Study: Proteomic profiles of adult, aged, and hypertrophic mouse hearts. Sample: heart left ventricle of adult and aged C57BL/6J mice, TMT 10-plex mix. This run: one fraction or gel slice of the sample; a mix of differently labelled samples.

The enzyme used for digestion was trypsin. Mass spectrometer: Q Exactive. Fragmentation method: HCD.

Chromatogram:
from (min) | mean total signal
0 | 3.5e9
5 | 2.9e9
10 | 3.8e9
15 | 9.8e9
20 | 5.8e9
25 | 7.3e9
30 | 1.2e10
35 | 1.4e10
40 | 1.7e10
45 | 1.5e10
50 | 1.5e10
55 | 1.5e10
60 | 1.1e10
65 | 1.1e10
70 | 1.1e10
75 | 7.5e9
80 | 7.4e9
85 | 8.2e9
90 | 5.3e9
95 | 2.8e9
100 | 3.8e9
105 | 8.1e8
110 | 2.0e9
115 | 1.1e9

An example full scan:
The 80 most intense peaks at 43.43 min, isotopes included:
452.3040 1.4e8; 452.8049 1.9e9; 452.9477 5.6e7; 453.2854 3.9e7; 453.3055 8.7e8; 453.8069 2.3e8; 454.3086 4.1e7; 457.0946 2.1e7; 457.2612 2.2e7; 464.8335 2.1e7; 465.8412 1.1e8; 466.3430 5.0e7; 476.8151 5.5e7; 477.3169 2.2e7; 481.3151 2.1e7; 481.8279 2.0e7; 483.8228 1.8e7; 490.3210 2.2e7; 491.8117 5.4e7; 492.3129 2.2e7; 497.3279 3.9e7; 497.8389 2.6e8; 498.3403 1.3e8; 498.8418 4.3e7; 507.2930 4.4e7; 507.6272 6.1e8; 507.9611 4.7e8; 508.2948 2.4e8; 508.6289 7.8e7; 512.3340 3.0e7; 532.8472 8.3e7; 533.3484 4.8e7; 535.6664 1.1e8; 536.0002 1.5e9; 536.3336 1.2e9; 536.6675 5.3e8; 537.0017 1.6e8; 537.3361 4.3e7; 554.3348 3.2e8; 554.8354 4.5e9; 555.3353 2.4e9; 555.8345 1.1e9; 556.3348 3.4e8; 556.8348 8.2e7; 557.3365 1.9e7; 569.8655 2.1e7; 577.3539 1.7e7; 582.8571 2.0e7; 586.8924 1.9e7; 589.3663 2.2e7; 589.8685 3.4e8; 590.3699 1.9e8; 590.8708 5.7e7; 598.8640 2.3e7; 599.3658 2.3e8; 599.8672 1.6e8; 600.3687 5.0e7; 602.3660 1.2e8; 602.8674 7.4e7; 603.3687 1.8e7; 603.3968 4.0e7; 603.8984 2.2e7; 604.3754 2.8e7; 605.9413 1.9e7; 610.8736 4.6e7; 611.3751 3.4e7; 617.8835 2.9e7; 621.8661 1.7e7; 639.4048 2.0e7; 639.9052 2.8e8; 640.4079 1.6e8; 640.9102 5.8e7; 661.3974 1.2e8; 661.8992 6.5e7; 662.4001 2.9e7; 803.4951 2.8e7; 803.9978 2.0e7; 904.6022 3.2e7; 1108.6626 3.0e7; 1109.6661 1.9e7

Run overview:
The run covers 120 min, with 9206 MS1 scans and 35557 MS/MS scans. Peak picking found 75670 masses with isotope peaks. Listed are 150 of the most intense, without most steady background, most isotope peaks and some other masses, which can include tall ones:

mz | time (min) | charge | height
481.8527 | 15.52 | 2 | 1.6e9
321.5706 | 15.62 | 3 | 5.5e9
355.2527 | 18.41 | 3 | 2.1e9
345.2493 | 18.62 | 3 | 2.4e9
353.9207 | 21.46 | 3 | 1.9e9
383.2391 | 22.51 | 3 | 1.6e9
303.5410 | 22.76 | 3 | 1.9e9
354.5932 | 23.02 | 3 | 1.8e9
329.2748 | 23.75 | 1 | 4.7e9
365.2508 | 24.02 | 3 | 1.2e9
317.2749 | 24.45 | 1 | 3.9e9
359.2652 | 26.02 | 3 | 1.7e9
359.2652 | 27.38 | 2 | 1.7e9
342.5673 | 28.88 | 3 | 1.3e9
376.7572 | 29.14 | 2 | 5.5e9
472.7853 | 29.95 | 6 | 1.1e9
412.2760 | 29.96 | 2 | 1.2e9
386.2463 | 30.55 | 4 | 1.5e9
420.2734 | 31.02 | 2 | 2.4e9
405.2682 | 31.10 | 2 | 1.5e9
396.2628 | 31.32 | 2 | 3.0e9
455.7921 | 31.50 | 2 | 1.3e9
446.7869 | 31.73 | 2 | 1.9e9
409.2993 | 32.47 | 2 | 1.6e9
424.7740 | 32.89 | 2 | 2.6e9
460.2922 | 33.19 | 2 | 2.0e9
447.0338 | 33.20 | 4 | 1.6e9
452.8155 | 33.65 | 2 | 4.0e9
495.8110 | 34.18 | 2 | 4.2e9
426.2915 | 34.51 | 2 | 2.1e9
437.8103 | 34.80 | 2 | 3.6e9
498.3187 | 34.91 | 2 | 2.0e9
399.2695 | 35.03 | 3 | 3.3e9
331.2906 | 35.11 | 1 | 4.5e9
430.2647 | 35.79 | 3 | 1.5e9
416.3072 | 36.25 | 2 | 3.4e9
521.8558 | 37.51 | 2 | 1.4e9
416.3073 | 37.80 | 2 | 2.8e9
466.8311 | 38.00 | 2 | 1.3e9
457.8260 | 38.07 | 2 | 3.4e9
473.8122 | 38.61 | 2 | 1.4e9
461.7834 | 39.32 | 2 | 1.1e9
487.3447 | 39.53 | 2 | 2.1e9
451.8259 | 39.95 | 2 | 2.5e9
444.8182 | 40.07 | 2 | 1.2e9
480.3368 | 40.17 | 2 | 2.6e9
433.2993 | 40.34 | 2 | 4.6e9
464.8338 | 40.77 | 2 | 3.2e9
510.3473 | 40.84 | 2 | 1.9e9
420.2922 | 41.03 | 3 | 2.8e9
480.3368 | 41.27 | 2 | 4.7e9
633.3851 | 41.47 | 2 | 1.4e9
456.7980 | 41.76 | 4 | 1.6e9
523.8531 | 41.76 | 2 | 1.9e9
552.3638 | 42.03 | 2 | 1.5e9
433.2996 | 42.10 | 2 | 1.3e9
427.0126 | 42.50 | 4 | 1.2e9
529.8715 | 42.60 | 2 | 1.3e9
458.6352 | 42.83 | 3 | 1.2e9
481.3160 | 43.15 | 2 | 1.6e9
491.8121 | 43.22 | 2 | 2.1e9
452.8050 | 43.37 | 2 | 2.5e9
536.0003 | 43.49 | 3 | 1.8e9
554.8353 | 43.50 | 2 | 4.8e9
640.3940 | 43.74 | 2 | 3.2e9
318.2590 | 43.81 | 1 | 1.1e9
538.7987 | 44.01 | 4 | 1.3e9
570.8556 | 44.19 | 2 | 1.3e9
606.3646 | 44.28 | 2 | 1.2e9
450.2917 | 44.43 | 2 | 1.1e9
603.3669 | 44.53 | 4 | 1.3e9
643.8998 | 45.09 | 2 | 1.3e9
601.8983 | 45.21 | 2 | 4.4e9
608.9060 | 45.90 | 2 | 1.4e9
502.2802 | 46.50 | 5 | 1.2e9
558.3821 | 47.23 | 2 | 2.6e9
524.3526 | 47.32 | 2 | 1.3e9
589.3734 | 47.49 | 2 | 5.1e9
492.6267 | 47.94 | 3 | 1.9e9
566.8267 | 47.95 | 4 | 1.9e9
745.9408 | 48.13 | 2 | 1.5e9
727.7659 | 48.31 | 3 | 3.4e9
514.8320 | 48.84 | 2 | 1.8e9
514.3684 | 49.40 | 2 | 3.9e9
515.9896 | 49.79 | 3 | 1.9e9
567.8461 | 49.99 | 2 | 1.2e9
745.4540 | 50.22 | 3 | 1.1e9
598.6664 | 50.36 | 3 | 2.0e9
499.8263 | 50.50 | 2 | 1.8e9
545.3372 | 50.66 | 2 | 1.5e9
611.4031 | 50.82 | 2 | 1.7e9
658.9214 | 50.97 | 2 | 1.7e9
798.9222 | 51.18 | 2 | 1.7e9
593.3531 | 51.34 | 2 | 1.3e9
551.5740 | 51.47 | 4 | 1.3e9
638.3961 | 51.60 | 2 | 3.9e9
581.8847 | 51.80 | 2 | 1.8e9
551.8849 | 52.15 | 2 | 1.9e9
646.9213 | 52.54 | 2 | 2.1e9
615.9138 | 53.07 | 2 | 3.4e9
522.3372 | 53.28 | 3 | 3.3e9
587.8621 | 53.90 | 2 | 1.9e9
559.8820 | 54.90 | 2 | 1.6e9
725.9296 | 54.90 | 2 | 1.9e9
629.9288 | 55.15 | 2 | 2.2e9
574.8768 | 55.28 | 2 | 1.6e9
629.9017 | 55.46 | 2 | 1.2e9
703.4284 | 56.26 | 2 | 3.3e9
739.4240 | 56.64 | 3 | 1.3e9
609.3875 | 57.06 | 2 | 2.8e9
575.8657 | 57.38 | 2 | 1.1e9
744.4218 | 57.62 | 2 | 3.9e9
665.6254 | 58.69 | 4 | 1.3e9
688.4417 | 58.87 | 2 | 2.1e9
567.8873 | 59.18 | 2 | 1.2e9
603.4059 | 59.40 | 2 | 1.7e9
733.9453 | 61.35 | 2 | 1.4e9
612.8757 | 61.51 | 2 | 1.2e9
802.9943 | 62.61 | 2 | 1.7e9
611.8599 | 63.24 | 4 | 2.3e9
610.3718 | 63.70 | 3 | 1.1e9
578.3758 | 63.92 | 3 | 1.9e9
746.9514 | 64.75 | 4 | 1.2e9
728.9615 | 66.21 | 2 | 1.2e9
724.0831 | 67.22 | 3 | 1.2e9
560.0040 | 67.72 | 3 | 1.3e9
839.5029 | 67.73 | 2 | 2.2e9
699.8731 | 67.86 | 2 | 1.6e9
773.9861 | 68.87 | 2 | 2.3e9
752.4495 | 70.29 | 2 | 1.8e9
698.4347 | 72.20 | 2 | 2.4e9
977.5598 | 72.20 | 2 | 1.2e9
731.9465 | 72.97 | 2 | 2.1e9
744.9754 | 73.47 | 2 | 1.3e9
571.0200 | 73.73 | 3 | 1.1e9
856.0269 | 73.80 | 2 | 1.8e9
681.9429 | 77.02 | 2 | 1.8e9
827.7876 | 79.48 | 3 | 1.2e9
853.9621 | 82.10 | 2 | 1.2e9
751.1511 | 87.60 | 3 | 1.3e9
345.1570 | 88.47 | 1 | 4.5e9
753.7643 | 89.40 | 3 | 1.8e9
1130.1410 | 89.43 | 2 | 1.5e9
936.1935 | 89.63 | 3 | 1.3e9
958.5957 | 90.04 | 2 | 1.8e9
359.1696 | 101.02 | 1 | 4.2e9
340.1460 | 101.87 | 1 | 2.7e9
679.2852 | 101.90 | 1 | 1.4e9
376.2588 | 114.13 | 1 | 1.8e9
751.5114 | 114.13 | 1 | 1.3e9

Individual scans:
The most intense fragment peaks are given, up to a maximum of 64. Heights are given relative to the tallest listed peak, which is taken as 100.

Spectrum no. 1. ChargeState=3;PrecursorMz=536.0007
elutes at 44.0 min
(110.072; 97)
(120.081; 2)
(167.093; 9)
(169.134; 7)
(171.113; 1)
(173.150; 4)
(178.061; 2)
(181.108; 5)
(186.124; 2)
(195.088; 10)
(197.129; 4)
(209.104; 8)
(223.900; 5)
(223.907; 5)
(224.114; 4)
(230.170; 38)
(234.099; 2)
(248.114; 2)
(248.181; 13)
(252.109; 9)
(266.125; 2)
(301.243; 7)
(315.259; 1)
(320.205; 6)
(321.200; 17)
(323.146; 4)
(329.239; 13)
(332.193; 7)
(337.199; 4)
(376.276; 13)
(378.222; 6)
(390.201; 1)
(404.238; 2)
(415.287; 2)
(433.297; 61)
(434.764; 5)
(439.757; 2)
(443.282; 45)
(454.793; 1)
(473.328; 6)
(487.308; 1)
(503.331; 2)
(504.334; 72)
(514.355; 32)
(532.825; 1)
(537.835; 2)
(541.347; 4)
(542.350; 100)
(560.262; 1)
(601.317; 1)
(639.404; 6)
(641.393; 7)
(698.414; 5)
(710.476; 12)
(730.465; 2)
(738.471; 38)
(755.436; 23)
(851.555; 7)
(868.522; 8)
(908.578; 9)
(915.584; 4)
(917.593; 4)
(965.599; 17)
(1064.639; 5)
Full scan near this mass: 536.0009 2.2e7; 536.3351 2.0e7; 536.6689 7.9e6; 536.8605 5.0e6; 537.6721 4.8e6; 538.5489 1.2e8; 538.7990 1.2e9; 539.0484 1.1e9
Top candidate: [TMT6plex]-VNVPVIGGHAGK[TMT6plex]
Match probability: 0.99
Other possibilities: n/a
Ion assignments: b3 542.350; imm(H) 110.072; y3 504.334; y2 433.297; b2 443.282; b5 738.471; cleaved tag 230.170; a3 514.355; y6 755.436; y4 2+ 321.200; b8 965.599; b1 329.239; y1 376.276; a5 710.476; int(GH) 195.088; int(GH-CO) 167.093; b7 908.578; int(GGH) 252.109; int(HA) 209.104; y7 868.522; int(VP-CO) 169.134; b6 851.555; y4 641.393; a1 301.243; b4 639.404; y6 2+ 378.222; int(HA-CO) 181.108; y5 698.414; y9 1064.639; y7 2+ 434.764; int(GGHA) 323.146; int(VP) 197.129; a2 415.287; int(GHA) 266.125; y3-NH3 487.308; int(IG) 171.113; y9 2+ 532.825

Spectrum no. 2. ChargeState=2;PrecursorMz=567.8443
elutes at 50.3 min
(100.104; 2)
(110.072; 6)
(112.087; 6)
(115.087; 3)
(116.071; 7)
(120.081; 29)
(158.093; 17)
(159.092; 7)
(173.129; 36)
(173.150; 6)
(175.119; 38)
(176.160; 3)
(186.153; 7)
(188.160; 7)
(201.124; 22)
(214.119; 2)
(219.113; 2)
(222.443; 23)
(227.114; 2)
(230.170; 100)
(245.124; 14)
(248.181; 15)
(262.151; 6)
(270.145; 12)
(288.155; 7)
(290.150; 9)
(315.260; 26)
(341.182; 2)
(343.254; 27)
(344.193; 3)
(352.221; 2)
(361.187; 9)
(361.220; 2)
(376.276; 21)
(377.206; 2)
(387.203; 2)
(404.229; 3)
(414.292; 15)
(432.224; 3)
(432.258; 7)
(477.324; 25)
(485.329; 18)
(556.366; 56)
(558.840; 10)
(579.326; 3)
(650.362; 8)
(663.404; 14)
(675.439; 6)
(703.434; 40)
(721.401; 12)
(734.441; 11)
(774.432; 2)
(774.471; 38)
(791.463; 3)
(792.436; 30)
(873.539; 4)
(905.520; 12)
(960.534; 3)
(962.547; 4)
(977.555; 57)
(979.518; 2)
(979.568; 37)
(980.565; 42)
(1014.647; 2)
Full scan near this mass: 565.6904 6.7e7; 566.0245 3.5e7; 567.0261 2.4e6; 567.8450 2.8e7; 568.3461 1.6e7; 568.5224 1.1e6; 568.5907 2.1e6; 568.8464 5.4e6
Top candidate: [TMT6plex]-LAAAFAVSR
Match probability: 0.99
Other possibilities: n/a
Ion assignments: cleaved tag 230.170; b4 556.366; b5 703.434; y1 175.119; b6 774.471; y8 792.436; imm(F) 120.081; b1 343.254; a1 315.260; b3 485.329; y1-NH3 158.093; b2 414.292; y2-NH3 245.124; y7 721.401; precursor-H2O 2+ 558.840; int(AAAF) 361.187; int(AAF) 290.150; y6 650.362; y4 432.258; y2 262.151; imm(R-NH3) 112.087; a5 675.439; b7 873.539; y3-NH3 344.193; y5 579.326; int(AF) 219.113; int(AAA) 214.119; y3 361.220; y8-H2O 774.432

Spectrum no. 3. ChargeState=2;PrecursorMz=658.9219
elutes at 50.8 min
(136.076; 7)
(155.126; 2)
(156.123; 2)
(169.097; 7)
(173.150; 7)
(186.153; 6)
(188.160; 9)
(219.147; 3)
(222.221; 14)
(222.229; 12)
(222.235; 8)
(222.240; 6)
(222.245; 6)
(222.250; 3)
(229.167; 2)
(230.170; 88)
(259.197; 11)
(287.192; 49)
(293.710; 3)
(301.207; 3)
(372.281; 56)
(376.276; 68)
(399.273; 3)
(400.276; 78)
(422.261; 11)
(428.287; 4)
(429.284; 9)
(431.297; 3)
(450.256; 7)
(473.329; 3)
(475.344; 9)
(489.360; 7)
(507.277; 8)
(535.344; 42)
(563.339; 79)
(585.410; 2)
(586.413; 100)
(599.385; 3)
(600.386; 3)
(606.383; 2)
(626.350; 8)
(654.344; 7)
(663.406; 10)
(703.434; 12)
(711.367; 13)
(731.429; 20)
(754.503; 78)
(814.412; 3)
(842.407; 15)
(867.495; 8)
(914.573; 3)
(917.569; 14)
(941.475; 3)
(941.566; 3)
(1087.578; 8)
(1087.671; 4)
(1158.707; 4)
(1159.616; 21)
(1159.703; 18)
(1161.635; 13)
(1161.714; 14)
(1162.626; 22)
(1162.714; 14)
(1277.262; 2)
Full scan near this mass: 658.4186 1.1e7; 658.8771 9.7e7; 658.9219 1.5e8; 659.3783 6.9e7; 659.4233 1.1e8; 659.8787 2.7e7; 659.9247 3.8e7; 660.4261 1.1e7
Top candidate: [TMT6plex]-GLYPAPLK[TMT6plex]
Match probability: 0.98
Other possibilities: n/a
Ion assignments: y3 586.413; cleaved tag 230.170; b3 563.339; y5 754.503; b2 400.276; y1 376.276; a2 372.281; b1 287.192; a3 535.344; b5 731.429; y6 917.569; a5 703.434; a1 259.197; y2 489.360; imm(Y) 136.076; int(PA) 169.097; b7 941.566
Likely also present: [TMT6plex]-GYGFGMVK[TMT6plex]/2 at m/z 658.88, with b2 450.256; y2 475.344; b3 507.277; y3 606.383; b4 654.344; y4 663.406; b5 711.367; b6 842.407; y6 867.495; b7 941.475

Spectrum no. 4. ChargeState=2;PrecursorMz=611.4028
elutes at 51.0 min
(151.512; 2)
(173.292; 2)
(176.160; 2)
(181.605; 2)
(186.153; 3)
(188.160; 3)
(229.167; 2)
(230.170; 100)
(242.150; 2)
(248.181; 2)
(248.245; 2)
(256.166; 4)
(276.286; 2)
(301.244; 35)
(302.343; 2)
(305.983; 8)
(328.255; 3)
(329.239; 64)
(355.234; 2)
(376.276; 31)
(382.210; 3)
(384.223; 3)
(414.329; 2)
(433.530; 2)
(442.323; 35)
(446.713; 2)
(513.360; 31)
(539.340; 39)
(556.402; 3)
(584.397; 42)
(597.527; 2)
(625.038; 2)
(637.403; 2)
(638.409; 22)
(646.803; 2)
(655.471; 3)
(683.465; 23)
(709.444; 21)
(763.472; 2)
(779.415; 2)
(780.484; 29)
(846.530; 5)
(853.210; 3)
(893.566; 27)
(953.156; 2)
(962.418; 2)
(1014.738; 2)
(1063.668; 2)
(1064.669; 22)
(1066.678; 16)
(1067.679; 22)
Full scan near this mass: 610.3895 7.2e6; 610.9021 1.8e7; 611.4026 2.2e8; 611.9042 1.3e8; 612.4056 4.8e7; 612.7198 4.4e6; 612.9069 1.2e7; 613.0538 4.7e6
Top candidate: [TMT6plex]-VLAAVYK[TMT6plex]
Match probability: 0.99
Other possibilities: n/a
Ion assignments: cleaved tag 230.170; b1 329.239; b4 584.397; y2 539.340; a1 301.244; b2 442.323; y1 376.276; b3 513.360; y5 780.484; y6 893.566; b5 683.465; y3 638.409; y4 709.444; b6 846.530; int(LAA) 256.166; a4 556.402; a5 655.471; a2 414.329; int(AAV) 242.150; int(LAAV) 355.234

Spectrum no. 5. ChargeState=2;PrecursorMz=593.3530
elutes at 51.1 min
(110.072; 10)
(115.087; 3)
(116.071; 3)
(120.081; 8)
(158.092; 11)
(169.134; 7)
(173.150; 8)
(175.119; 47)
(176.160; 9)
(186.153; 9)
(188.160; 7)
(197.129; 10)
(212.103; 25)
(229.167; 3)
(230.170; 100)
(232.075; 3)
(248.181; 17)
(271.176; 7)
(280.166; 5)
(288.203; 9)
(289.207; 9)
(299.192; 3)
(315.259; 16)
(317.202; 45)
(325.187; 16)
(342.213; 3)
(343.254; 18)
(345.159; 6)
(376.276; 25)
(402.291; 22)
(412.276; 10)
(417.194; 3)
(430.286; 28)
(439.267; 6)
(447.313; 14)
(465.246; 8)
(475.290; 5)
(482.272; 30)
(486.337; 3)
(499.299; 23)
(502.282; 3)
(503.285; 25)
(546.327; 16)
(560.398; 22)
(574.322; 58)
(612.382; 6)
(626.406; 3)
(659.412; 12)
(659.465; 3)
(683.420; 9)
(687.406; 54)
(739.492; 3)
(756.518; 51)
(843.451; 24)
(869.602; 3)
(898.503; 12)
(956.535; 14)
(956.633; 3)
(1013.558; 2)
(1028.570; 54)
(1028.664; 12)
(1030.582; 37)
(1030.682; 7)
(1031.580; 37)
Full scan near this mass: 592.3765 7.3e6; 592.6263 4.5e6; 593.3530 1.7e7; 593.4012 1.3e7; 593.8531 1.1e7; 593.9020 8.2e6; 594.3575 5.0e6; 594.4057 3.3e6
Top candidate: [TMT6plex]-LC[Carbamidomethyl]AIPNLR
Match probability: 0.99
Other possibilities: n/a
Ion assignments: cleaved tag 230.170; b3 574.322; b4 687.406; y1 175.119; y4-NH3 482.272; b2 503.285; y7 843.451; y4 499.299; b1 343.254; a3 546.327; a1 315.259; int(IPN) 325.187; a4 659.412; b6 898.503; y1-NH3 158.092; y6 683.420; y2 288.203; y2-NH3 271.176; int(C[Carbamidomethyl]AI) 345.159; y5 612.382; a2 475.290; y6 2+ 342.213

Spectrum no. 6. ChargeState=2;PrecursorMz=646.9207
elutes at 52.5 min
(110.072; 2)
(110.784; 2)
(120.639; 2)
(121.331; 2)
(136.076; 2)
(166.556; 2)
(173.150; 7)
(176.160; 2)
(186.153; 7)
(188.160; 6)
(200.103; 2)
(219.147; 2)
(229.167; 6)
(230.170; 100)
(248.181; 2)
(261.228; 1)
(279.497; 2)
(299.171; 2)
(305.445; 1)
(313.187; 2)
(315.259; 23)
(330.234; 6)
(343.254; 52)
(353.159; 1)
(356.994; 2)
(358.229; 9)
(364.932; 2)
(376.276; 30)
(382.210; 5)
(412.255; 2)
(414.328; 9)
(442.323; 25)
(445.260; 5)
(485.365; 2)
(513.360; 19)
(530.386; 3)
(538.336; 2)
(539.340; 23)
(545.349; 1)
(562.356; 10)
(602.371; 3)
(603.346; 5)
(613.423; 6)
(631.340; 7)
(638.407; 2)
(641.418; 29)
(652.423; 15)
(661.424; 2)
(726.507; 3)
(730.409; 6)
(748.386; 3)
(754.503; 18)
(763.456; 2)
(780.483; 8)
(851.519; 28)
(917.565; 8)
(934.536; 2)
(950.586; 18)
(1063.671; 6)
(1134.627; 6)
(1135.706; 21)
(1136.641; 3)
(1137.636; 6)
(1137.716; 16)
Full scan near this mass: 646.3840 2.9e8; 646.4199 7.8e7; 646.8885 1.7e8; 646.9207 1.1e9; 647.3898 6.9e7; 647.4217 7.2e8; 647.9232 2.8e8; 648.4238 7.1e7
Top candidate: [TMT6plex]-LVAQLYK[TMT6plex]
Match probability: 0.99
Other possibilities: n/a
Ion assignments: cleaved tag 230.170; b1 343.254; y1 376.276; b4 641.418; y5 851.519; b2 442.323; y2 539.340; a1 315.259; b3 513.360; b5 754.503; y6 950.586; y3 652.423; a2 414.328; b6 917.565; y4 780.483; a4 613.423; a5 726.507; int(VAQ) 299.171; int(AQ) 200.103; y4-NH3 763.456; imm(Y) 136.076; precursor-NH3 2+ 638.407; a3 485.365; int(VAQL) 412.255; int(AQL) 313.187

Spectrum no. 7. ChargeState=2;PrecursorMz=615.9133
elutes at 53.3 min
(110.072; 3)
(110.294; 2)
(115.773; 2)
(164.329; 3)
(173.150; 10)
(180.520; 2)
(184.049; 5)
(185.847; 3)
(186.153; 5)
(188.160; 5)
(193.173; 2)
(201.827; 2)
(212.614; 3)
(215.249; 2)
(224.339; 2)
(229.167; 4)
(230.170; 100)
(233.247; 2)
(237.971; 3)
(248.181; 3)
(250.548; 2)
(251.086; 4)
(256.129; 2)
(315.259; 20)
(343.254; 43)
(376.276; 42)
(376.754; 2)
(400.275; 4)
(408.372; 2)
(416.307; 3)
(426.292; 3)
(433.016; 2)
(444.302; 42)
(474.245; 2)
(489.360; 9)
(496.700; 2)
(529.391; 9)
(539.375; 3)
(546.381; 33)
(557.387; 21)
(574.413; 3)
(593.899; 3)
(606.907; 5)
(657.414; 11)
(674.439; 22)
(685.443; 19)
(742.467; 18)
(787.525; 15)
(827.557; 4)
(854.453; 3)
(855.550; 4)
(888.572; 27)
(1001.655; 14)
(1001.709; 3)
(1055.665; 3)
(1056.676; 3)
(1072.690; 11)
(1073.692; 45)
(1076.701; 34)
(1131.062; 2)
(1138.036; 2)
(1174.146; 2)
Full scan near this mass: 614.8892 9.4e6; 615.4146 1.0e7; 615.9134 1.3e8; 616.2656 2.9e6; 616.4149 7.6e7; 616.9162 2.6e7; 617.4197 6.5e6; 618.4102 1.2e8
Top candidate: [TMT6plex]-LTIQGLK[TMT6plex]
Match probability: 0.99
Other possibilities: n/a
Ion assignments: cleaved tag 230.170; b1 343.254; y1 376.276; b2 444.302; y3 546.381; y6 888.572; y4 674.439; b3 557.387; a1 315.259; b4 685.443; b5 742.467; y5 787.525; y4-NH3 657.414; a3 529.391; y2 489.360; precursor-H2O 2+ 606.907; b6 855.550; a6 827.557; b2-H2O 426.292; b3-H2O 539.375; a2 416.307

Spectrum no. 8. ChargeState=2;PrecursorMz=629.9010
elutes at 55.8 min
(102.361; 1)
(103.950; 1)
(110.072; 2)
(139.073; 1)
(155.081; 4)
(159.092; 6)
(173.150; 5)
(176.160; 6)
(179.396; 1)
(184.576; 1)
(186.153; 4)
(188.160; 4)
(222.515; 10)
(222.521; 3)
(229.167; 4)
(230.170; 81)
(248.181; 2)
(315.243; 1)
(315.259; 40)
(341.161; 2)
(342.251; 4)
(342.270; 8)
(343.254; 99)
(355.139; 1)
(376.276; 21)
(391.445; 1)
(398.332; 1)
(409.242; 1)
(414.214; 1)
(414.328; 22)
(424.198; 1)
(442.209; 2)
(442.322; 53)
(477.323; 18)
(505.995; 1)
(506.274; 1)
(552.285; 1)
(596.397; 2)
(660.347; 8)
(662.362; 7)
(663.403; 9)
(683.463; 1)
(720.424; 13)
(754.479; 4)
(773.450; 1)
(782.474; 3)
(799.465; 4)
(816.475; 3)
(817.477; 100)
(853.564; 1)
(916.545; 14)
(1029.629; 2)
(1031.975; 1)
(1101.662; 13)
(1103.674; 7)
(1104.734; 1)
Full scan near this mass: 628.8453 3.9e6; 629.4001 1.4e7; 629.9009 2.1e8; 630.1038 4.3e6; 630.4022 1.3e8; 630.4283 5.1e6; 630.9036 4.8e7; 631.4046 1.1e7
Top candidate: [TMT6plex]-LVPGWTK[TMT6plex]
Match probability: 0.99
Other possibilities: n/a
Ion assignments: y5 817.477; b1 343.254; cleaved tag 230.170; b2 442.322; a1 315.259; a2 414.328; y1 376.276; y2 477.323; y6 916.545; y4 720.424; y3 663.403; imm(W) 159.092; y5-H2O 799.465; a5 754.479; int(PG) 155.081; b5 782.474; int(PGW) 341.161; int(PGWT) 442.209; b4 596.397; y5 2+ 409.242

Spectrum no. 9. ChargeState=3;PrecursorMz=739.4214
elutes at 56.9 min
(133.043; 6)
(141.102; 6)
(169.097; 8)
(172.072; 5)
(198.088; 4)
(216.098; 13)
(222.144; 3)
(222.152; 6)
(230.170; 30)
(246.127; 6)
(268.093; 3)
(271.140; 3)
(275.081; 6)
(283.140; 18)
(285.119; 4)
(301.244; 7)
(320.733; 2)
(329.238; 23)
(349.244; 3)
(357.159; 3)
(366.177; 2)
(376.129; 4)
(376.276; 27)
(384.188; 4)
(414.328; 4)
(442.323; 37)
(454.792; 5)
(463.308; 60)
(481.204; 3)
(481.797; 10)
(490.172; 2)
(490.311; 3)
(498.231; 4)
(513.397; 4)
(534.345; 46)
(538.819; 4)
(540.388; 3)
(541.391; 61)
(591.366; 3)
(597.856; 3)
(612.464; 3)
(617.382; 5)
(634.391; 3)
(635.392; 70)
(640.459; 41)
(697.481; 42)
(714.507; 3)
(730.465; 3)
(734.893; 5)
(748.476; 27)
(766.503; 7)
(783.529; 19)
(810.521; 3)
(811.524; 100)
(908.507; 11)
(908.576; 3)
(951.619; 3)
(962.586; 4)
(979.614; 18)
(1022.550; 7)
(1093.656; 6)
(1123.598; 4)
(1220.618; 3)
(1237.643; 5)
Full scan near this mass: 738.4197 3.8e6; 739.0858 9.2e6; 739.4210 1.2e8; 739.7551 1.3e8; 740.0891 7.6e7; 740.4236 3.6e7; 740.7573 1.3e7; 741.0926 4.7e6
Top candidate: [TMT6plex]-VIVVGNPANTNC[Carbamidomethyl]LTASK[TMT6plex]
Match probability: 0.99
Other possibilities: n/a
Ion assignments: b6 811.524; y4 635.392; b3 541.391; y2 463.308; y3 534.345; b5 697.481; b4 640.459; b2 442.323; cleaved tag 230.170; y1 376.276; y5 748.476; b1 329.238; a6 783.529; b8 979.614; int(NPA) 283.140; int(NT) 216.098; y6 908.507; int(PA) 169.097; a1 301.244; y7 1022.550; imm(C(cam)) 133.043; int(NC[Carbamidomethyl]) 275.081; int(PA-CO) 141.102; b9 1093.656; int(GN) 172.072; y4-H2O 617.382; y9 1237.643; a3 513.397; int(TNC[Carbamidomethyl]) 376.129; int(NT-H2O) 198.088; a2 414.328; b8-NH3 962.586; int(PANTN) 498.231; int(PANT) 384.188; y8 1123.598; y9-NH3 1220.618; int(VGN) 271.140; a4 612.464; a8 951.619; b7 908.576; y5-H2O 730.465; int(NTNC[Carbamidomethyl]) 490.172

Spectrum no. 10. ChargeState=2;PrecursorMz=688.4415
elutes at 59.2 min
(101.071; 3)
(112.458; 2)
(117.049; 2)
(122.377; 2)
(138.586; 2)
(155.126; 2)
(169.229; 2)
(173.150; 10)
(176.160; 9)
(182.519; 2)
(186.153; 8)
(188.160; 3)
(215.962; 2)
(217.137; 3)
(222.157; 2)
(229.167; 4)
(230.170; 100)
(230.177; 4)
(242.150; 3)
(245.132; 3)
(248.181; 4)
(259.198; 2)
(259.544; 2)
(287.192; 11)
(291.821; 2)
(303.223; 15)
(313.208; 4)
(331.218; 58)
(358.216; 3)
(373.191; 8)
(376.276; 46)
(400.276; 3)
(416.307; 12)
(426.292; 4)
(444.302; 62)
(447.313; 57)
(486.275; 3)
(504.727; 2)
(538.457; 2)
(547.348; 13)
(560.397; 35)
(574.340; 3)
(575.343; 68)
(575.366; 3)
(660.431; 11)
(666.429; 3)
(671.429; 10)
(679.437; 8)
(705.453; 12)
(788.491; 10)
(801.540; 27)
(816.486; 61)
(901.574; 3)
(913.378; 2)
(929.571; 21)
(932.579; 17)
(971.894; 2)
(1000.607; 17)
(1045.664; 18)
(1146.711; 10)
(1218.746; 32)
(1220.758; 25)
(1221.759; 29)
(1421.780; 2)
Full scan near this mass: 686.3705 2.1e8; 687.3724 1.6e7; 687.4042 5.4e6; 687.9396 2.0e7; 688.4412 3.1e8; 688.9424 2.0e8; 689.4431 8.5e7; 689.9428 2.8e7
Top candidate: [TMT6plex]-TLMLQIAK[TMT6plex]
Match probability: 0.99
Other possibilities: n/a
Ion assignments: cleaved tag 230.170; b3 575.343; b2 444.302; b5 816.486; b1 331.218; y2 447.313; y1 376.276; y3 560.397; y5 801.540; b6 929.571; y7 1045.664; y6 932.579; b7 1000.607; a1 303.223; a3 547.348; a2 416.307; a5 788.491; y4-NH3 671.429; precursor-H2O 2+ 679.437; int(MLQ) 373.191; b2-H2O 426.292; int(LM) 245.132; int(LMLQ) 486.275; int(LQ) 242.150; a6 901.574; imm(Q) 101.071; int(LML) 358.216; int(LM-CO) 217.137

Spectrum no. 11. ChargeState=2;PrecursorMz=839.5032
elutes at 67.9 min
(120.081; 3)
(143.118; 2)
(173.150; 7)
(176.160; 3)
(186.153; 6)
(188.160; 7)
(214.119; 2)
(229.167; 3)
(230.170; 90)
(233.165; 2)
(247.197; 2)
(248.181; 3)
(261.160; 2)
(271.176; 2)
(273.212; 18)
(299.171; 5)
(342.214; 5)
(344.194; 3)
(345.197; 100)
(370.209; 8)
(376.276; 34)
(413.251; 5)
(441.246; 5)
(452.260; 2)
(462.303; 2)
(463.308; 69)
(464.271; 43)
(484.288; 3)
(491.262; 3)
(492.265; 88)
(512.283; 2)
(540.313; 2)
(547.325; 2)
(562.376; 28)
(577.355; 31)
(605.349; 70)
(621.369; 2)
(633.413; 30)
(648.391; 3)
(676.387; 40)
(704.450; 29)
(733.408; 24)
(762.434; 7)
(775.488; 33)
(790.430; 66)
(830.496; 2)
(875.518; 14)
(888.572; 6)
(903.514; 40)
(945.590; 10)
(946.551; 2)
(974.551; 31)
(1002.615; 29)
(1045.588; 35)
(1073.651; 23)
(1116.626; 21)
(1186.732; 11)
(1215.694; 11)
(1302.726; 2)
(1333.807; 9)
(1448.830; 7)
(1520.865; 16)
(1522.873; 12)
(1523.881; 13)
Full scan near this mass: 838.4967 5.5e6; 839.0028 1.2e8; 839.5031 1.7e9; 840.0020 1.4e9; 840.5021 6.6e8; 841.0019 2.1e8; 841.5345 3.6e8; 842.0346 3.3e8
Top candidate: [TMT6plex]-DFLAGGIAAAVSK[TMT6plex]
Match probability: 0.99
Other possibilities: n/a
Ion assignments: b1 345.197; cleaved tag 230.170; b2 492.265; b3 605.349; y2 463.308; b6 790.430; a2 464.271; b4 676.387; b7 903.514; b9 1045.588; y1 376.276; y6 775.488; b8 974.551; a3 577.355; y4 633.413; y5 704.450; y9 1002.615; y3 562.376; b5 733.408; y10 1073.651; b10 1116.626; a7 875.518; b11 1215.694; y11 1186.732; y8 945.590; y12 1333.807; a6 762.434; y7 888.572; int(LAGG) 299.171; a4 648.391; imm(F) 120.081; precursor-H2O 2+ 830.496; b12 1302.726; int(FL) 261.160; int(AAA) 214.119; a8 946.551; int(FL-CO) 233.165

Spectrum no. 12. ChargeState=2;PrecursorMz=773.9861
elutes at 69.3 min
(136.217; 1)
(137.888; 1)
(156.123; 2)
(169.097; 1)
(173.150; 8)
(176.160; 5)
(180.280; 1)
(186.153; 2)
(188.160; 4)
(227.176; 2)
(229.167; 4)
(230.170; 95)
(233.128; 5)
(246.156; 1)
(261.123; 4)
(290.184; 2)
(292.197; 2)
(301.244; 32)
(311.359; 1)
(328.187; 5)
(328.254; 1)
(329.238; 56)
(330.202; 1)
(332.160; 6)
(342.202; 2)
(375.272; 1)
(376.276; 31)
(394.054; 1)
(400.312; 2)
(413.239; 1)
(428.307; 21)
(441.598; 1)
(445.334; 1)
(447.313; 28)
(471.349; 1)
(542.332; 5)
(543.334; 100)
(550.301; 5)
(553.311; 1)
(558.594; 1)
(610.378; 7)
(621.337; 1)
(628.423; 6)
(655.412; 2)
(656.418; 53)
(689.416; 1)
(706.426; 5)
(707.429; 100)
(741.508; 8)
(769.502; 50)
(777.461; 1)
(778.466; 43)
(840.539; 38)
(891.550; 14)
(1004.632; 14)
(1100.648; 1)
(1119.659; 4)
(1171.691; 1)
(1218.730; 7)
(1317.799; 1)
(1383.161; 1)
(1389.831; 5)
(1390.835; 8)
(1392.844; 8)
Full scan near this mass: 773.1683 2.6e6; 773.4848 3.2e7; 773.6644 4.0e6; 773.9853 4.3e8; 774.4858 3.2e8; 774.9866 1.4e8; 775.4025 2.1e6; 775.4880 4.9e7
Top candidate: [TMT6plex]-VVDLLAPYAK[TMT6plex]
Match probability: 0.99
Other possibilities: n/a
Ion assignments: b3 543.334; y4 707.429; cleaved tag 230.170; b1 329.238; b4 656.418; b5 769.502; y5 778.466; b6 840.539; a1 301.244; y1 376.276; y2 447.313; b2 428.307; y7 1004.632; y6 891.550; a5 741.508; y3 610.378; y9 1218.730; a4 628.423; int(APY) 332.160; int(VDL) 328.187; int(PY-CO) 233.128; y8 1119.659; int(PY) 261.123; a2 400.312; int(LL) 227.176; int(DLL) 342.202; b9 1171.691; int(DLLA) 413.239; y4-H2O 689.416; b8 1100.648; int(AP) 169.097

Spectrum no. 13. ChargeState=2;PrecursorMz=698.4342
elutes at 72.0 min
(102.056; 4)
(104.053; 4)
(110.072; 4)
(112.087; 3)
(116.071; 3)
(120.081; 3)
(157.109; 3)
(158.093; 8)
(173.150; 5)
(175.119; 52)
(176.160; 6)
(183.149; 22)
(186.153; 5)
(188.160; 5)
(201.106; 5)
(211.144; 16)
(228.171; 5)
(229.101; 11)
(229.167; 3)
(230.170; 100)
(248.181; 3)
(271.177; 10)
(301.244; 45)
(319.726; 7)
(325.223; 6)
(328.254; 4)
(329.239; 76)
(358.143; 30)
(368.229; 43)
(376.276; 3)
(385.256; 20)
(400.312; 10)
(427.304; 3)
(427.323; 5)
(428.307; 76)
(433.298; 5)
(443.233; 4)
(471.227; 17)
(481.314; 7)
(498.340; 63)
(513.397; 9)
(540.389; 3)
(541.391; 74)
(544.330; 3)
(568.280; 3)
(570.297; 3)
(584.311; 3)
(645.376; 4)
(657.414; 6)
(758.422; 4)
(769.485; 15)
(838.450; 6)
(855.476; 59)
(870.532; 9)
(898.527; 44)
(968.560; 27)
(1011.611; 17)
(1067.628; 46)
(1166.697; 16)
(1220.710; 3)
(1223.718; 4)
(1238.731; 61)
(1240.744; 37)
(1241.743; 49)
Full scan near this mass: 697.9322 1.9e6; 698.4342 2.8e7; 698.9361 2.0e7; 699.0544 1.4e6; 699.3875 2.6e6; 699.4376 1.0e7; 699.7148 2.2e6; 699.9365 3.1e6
Top candidate: [TMT6plex]-VVLPMELPIR
Match probability: 0.99
Other possibilities: n/a
Ion assignments: cleaved tag 230.170; b2 428.307; b1 329.239; b3 541.391; y4 498.340; y7 855.476; y1 175.119; y9 1067.628; a1 301.244; b6 898.527; y3-NH3 368.229; int(PME) 358.143; y8 968.560; int(LP-CO) 183.149; y3 385.256; int(LPME) 471.227; b7 1011.611; int(LP) 211.144; b5 769.485; int(PM) 229.101; a2 400.312; y2-NH3 271.177; a6 870.532; a3 513.397; y1-NH3 158.093; y4-NH3 481.314; y7-NH3 838.450; int(PM-CO) 201.106; y6 758.422; imm(E) 102.056; imm(M) 104.053; y1-H2O 157.109; imm(R-NH3) 112.087; int(PMELP) 568.280

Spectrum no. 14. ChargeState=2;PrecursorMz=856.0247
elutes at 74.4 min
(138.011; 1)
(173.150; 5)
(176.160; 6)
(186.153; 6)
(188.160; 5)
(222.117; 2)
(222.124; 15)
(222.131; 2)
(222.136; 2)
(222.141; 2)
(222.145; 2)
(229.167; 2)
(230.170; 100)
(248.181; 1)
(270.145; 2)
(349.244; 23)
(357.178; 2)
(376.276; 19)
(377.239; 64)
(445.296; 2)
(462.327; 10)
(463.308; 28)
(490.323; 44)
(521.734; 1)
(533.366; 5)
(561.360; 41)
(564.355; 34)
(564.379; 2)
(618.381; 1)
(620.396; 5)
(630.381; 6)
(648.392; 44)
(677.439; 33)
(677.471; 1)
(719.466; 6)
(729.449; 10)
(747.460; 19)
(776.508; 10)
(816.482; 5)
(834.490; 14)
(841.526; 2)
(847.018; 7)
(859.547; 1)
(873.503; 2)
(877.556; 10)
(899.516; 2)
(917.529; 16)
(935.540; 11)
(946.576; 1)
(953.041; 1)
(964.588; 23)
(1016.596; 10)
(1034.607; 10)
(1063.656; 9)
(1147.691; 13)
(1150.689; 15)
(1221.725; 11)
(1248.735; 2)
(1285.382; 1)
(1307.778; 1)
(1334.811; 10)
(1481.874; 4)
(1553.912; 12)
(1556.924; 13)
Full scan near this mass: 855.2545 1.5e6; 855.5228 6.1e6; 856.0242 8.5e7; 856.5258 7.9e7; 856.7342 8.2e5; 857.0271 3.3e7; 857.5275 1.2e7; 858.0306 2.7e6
Top candidate: [TMT6plex]-FLASVSTVLTSK[TMT6plex]
Match probability: 0.50
Other possibilities: [TMT6plex]-FIASVSTVLTSK[TMT6plex] (0.50)
Ion assignments (first sequence): cleaved tag 230.170; b1 377.239; b4 648.392; b2 490.323; b3 561.360; y3 564.355; y4 677.439; y2 463.308; y7 964.588; a1 349.244; b5 747.460; y1 376.276; b7-H2O 917.529; y9 1150.689; b6 834.490; b9 1147.691; y10 1221.725; b7 935.540; y11 1334.811; y6 877.556; b8 1034.607; b5-H2O 729.449; b8-H2O 1016.596; y5 776.508; a2 462.327; y8 1063.656; precursor-H2O 2+ 847.018; a5 719.466; b4-H2O 630.381; b6-H2O 816.482; a4 620.396; a3 533.366; b10 1248.735; y2-H2O 445.296; y7-H2O 946.576; y6-H2O 859.547

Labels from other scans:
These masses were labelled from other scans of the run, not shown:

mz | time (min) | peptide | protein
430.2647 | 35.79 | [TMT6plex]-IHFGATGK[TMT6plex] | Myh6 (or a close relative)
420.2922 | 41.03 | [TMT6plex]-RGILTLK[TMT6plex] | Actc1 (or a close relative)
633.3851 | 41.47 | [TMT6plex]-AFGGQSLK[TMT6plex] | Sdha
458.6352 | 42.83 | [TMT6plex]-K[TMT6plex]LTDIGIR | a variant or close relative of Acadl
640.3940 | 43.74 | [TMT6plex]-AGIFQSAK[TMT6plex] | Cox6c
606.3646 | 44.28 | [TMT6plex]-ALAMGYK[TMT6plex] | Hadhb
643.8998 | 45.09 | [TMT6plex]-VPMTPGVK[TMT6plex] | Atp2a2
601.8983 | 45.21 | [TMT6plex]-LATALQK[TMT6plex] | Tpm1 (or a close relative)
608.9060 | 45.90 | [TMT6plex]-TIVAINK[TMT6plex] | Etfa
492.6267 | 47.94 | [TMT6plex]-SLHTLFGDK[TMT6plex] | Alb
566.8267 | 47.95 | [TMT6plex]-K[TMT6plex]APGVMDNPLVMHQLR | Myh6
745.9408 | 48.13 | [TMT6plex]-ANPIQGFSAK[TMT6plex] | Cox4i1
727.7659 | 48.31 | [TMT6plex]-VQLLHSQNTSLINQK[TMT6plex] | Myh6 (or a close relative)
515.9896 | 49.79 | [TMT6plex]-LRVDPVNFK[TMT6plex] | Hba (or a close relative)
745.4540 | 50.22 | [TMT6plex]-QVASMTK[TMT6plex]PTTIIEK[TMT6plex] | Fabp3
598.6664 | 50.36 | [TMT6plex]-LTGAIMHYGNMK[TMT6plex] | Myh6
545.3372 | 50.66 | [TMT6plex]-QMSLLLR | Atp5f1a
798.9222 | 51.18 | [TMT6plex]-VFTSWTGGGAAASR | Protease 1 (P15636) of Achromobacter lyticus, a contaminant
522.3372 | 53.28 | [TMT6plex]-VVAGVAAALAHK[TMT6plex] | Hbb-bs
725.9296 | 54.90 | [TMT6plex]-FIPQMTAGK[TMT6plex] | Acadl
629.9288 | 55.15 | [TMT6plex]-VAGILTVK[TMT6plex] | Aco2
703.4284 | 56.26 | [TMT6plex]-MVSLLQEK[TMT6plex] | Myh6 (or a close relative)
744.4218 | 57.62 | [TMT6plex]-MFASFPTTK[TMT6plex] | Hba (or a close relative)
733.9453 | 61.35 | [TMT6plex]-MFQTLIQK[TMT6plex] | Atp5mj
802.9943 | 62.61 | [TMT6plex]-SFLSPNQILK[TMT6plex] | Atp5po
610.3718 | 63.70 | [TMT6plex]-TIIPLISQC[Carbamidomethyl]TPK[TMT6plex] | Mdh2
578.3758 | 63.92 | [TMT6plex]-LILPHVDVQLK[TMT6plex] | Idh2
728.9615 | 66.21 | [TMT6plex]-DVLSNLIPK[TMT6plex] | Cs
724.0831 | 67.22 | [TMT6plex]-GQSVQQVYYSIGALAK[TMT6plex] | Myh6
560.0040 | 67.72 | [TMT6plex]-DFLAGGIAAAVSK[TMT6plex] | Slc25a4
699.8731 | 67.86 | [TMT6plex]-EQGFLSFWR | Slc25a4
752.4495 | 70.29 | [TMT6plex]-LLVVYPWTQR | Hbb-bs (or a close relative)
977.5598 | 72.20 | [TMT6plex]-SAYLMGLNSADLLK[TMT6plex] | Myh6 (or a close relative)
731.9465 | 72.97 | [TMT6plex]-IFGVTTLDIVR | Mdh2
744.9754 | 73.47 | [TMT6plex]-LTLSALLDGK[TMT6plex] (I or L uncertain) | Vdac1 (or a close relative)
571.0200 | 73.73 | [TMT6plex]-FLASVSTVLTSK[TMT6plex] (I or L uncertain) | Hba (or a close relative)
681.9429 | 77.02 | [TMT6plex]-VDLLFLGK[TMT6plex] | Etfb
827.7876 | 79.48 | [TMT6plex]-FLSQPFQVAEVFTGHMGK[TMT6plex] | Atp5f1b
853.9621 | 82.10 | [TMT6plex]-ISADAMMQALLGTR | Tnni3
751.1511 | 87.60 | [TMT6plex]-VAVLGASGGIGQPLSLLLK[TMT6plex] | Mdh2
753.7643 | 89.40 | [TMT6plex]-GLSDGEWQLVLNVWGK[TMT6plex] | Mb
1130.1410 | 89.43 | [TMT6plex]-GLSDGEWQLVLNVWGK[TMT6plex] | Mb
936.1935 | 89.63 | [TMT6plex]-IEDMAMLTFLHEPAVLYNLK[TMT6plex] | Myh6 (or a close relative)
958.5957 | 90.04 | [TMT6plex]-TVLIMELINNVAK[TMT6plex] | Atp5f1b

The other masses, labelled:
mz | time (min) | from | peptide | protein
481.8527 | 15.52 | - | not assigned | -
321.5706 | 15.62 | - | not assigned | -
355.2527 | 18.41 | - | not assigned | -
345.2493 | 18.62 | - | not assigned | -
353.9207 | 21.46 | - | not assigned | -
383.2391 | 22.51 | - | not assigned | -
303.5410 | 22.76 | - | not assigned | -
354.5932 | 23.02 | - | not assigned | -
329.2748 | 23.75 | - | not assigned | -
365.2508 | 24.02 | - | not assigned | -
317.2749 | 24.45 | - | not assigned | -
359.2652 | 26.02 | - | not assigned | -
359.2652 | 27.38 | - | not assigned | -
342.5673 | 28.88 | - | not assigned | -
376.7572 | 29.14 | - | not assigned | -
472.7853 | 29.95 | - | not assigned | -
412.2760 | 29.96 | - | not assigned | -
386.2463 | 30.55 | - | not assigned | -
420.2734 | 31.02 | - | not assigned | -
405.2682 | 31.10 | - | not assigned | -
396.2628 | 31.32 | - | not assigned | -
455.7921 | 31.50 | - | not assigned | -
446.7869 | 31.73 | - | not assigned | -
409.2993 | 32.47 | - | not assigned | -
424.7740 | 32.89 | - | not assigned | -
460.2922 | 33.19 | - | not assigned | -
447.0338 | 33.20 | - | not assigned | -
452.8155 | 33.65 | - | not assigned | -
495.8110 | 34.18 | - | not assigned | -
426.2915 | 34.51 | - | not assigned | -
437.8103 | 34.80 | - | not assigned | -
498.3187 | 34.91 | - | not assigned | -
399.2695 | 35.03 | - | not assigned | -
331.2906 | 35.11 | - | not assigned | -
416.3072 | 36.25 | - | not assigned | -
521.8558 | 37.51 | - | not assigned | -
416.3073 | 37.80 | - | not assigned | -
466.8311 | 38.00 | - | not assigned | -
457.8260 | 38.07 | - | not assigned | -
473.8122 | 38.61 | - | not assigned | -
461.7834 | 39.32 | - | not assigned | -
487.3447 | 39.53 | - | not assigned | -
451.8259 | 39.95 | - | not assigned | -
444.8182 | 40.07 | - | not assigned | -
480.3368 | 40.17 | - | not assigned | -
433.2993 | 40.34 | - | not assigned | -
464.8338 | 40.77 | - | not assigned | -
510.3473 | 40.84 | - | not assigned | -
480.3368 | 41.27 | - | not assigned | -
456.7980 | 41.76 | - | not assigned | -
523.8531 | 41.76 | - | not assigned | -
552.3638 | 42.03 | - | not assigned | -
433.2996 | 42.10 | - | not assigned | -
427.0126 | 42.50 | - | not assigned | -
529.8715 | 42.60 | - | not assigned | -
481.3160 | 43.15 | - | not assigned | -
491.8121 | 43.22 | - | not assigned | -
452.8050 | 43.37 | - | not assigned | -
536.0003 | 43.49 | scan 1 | [TMT6plex]-VNVPVIGGHAGK[TMT6plex] | Mdh2
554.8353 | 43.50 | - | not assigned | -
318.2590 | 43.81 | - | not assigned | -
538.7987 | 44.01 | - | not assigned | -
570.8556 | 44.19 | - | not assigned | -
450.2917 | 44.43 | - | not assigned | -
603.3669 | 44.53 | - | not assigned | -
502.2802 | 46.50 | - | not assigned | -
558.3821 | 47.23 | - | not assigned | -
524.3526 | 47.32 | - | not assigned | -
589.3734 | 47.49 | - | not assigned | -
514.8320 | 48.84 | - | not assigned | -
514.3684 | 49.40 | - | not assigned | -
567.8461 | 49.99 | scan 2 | [TMT6plex]-LAAAFAVSR | Hadhb
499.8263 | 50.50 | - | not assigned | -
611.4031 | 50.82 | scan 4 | [TMT6plex]-VLAAVYK[TMT6plex] | Aldoa (or a close relative)
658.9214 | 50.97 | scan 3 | [TMT6plex]-GLYPAPLK[TMT6plex] | Hadha
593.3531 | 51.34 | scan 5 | [TMT6plex]-LC[Carbamidomethyl]AIPNLR | Alb
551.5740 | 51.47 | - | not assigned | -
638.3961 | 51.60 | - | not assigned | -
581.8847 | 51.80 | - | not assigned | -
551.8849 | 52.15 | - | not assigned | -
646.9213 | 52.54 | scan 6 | [TMT6plex]-LVAQLYK[TMT6plex] | Cs
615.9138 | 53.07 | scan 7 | [TMT6plex]-LTIQGLK[TMT6plex] | Aco2
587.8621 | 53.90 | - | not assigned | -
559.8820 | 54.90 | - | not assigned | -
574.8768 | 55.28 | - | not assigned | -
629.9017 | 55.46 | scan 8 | [TMT6plex]-LVPGWTK[TMT6plex] | Idh2
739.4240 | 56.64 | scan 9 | [TMT6plex]-VIVVGNPANTNC[Carbamidomethyl]LTASK[TMT6plex] | Mdh1
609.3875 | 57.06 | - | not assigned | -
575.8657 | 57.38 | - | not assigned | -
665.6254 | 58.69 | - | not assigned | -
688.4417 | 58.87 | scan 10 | [TMT6plex]-TLMLQIAK[TMT6plex] | Tnni3
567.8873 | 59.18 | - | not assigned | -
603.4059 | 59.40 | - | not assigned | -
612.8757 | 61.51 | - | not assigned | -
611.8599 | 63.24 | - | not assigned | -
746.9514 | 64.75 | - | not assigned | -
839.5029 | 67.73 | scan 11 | [TMT6plex]-DFLAGGIAAAVSK[TMT6plex] | Slc25a4
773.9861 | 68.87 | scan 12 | [TMT6plex]-VVDLLAPYAK[TMT6plex] | Atp5f1b
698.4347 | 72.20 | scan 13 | [TMT6plex]-VVLPMELPIR | Mtco2
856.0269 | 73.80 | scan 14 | [TMT6plex]-FLASVSTVLTSK[TMT6plex] (I or L uncertain) | Hba (or a close relative)
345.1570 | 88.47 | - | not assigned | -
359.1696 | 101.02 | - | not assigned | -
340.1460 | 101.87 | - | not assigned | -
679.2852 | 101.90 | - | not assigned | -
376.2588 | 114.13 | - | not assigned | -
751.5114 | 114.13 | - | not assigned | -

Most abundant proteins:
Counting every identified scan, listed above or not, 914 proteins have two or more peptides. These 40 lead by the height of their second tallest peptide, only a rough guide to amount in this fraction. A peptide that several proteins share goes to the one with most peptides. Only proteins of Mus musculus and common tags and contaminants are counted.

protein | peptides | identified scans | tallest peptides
Myosin-6 (Myh6, Q02566) | 102 | 209 | 3.4e9 3.3e9 2.0e9
Beta-globin (Hbb-bs, A8DUK4) | 20 | 53 | 5.1e9 3.3e9 1.8e9
Actin, alpha cardiac muscle 1 (Actc1, P68033) (or a close relative) | 19 | 44 | 2.8e9 2.7e9 3.4e8
ATP synthase F(1) complex catalytic subunit beta, mitochondrial (Atp5f1b, P56480) | 28 | 93 | 2.7e9 2.3e9 1.8e9
ADP/ATP translocase 1 (Slc25a4, P48962) | 21 | 174 | 3.0e9 2.2e9 1.6e9
Aconitate hydratase, mitochondrial (Aco2, Q99KI0) | 35 | 72 | 3.4e9 2.2e9 7.8e8
Hemoglobin subunit alpha (Hba, P01942) | 12 | 60 | 3.9e9 1.9e9 1.8e9
Malate dehydrogenase, mitochondrial (Mdh2, P08249) | 22 | 50 | 2.1e9 1.8e9 1.3e9
Citrate synthase, mitochondrial (Cs, Q9CZU6) | 17 | 38 | 2.1e9 1.4e9 1.2e9
Trifunctional enzyme subunit alpha, mitochondrial (Hadha, Q8BMS1) | 38 | 104 | 1.7e9 1.3e9 7.4e8
Albumin (Alb, P07724) | 28 | 53 | 1.9e9 1.3e9 7.0e8
ATP synthase F(1) complex subunit alpha, mitochondrial (Atp5f1a, Q03265) | 26 | 40 | 1.5e9 1.3e9 9.1e8
Isocitrate dehydrogenase [NADP], mitochondrial (Idh2, P54071) | 26 | 51 | 1.9e9 1.2e9 1.1e9
Trifunctional enzyme subunit beta, mitochondrial (Hadhb, Q99JY0) | 20 | 39 | 1.2e9 1.2e9 8.9e8
Troponin I, cardiac muscle (Tnni3, P48787) | 8 | 29 | 2.1e9 1.2e9 5.9e7
Long-chain specific acyl-CoA dehydrogenase, mitochondrial (Acadl, P51174) | 13 | 25 | 1.9e9 1.2e9 4.9e8
Myoglobin (Mb, P04247) | 21 | 104 | 1.8e9 1.1e9 7.7e8
Glyceraldehyde-3-phosphate dehydrogenase (Gapdh, P16858) | 23 | 54 | 1.6e9 1.1e9 8.7e8
Cytochrome c oxidase subunit 6C (Cox6c, Q9CPQ1) | 4 | 11 | 3.2e9 1.0e9 8.6e7
Myosin light chain 3 (Myl3, P09542) | 16 | 35 | 9.4e8 9.4e8 9.2e7
L-lactate dehydrogenase B chain (Ldhb, P16125) | 10 | 29 | 1.0e9 9.4e8 7.2e8
Sarcoplasmic/endoplasmic reticulum calcium ATPase 2 (Atp2a2, O55143) | 25 | 50 | 1.3e9 9.0e8 4.9e8
Solute carrier family 25 member 3 (Slc25a3, Q8VEM8) | 11 | 31 | 1.0e9 9.0e8 3.8e8
ATP synthase peripheral stalk subunit OSCP, mitochondrial (Atp5po, Q9DB20) | 12 | 25 | 1.7e9 8.9e8 2.5e8
60 kDa heat shock protein, mitochondrial (Hspd1, P63038) | 18 | 49 | 1.1e9 8.8e8 2.1e8
Non-selective voltage-gated ion channel VDAC1 (Vdac1, Q60932) | 13 | 32 | 1.3e9 8.2e8 7.1e8
Myosin-binding protein C, cardiac-type (Mybpc3, O70468) | 36 | 59 | 8.9e8 7.5e8 6.5e8
Electron transfer flavoprotein subunit alpha, mitochondrial (Etfa, Q99LC5) | 11 | 17 | 1.4e9 7.5e8 2.3e8
Histone H1.2 (H1-2, P15864) | 11 | 18 | 1.1e9 7.2e8 7.0e8
Fatty acid-binding protein, heart (Fabp3, P11404) | 11 | 22 | 1.1e9 7.0e8 2.0e8
Fumarate hydratase, mitochondrial (Fh, P97807) | 15 | 31 | 9.1e8 6.8e8 4.0e8
Cytochrome c, somatic (Cycs, P62897) | 7 | 13 | 7.8e8 6.3e8 3.9e8
Electron transfer flavoprotein subunit beta (Etfb, Q9DCW4) | 10 | 17 | 1.8e9 6.0e8 1.4e8
Cytochrome c oxidase subunit 2 (Mtco2, P00405) | 8 | 22 | 2.4e9 5.9e8 3.6e7
Acetyl-CoA acetyltransferase, mitochondrial (Acat1, Q8QZT1) | 16 | 37 | 7.0e8 5.7e8 5.2e8
Peroxiredoxin-5, mitochondrial (Prdx5, P99029) | 13 | 17 | 8.3e8 5.7e8 1.7e8
Troponin T, cardiac muscle (Tnnt2, P50752) | 11 | 31 | 9.0e8 5.6e8 1.4e8
Aspartate aminotransferase, mitochondrial (Got2, P05202) | 15 | 32 | 8.2e8 5.5e8 4.9e8
Carnitine O-palmitoyltransferase 1, muscle isoform (Cpt1b, Q924X2) | 16 | 28 | 7.6e8 5.3e8 1.9e8
3-ketoacyl-CoA thiolase, mitochondrial (Acaa2, Q8BWT1) | 18 | 31 | 9.3e8 5.2e8 4.0e8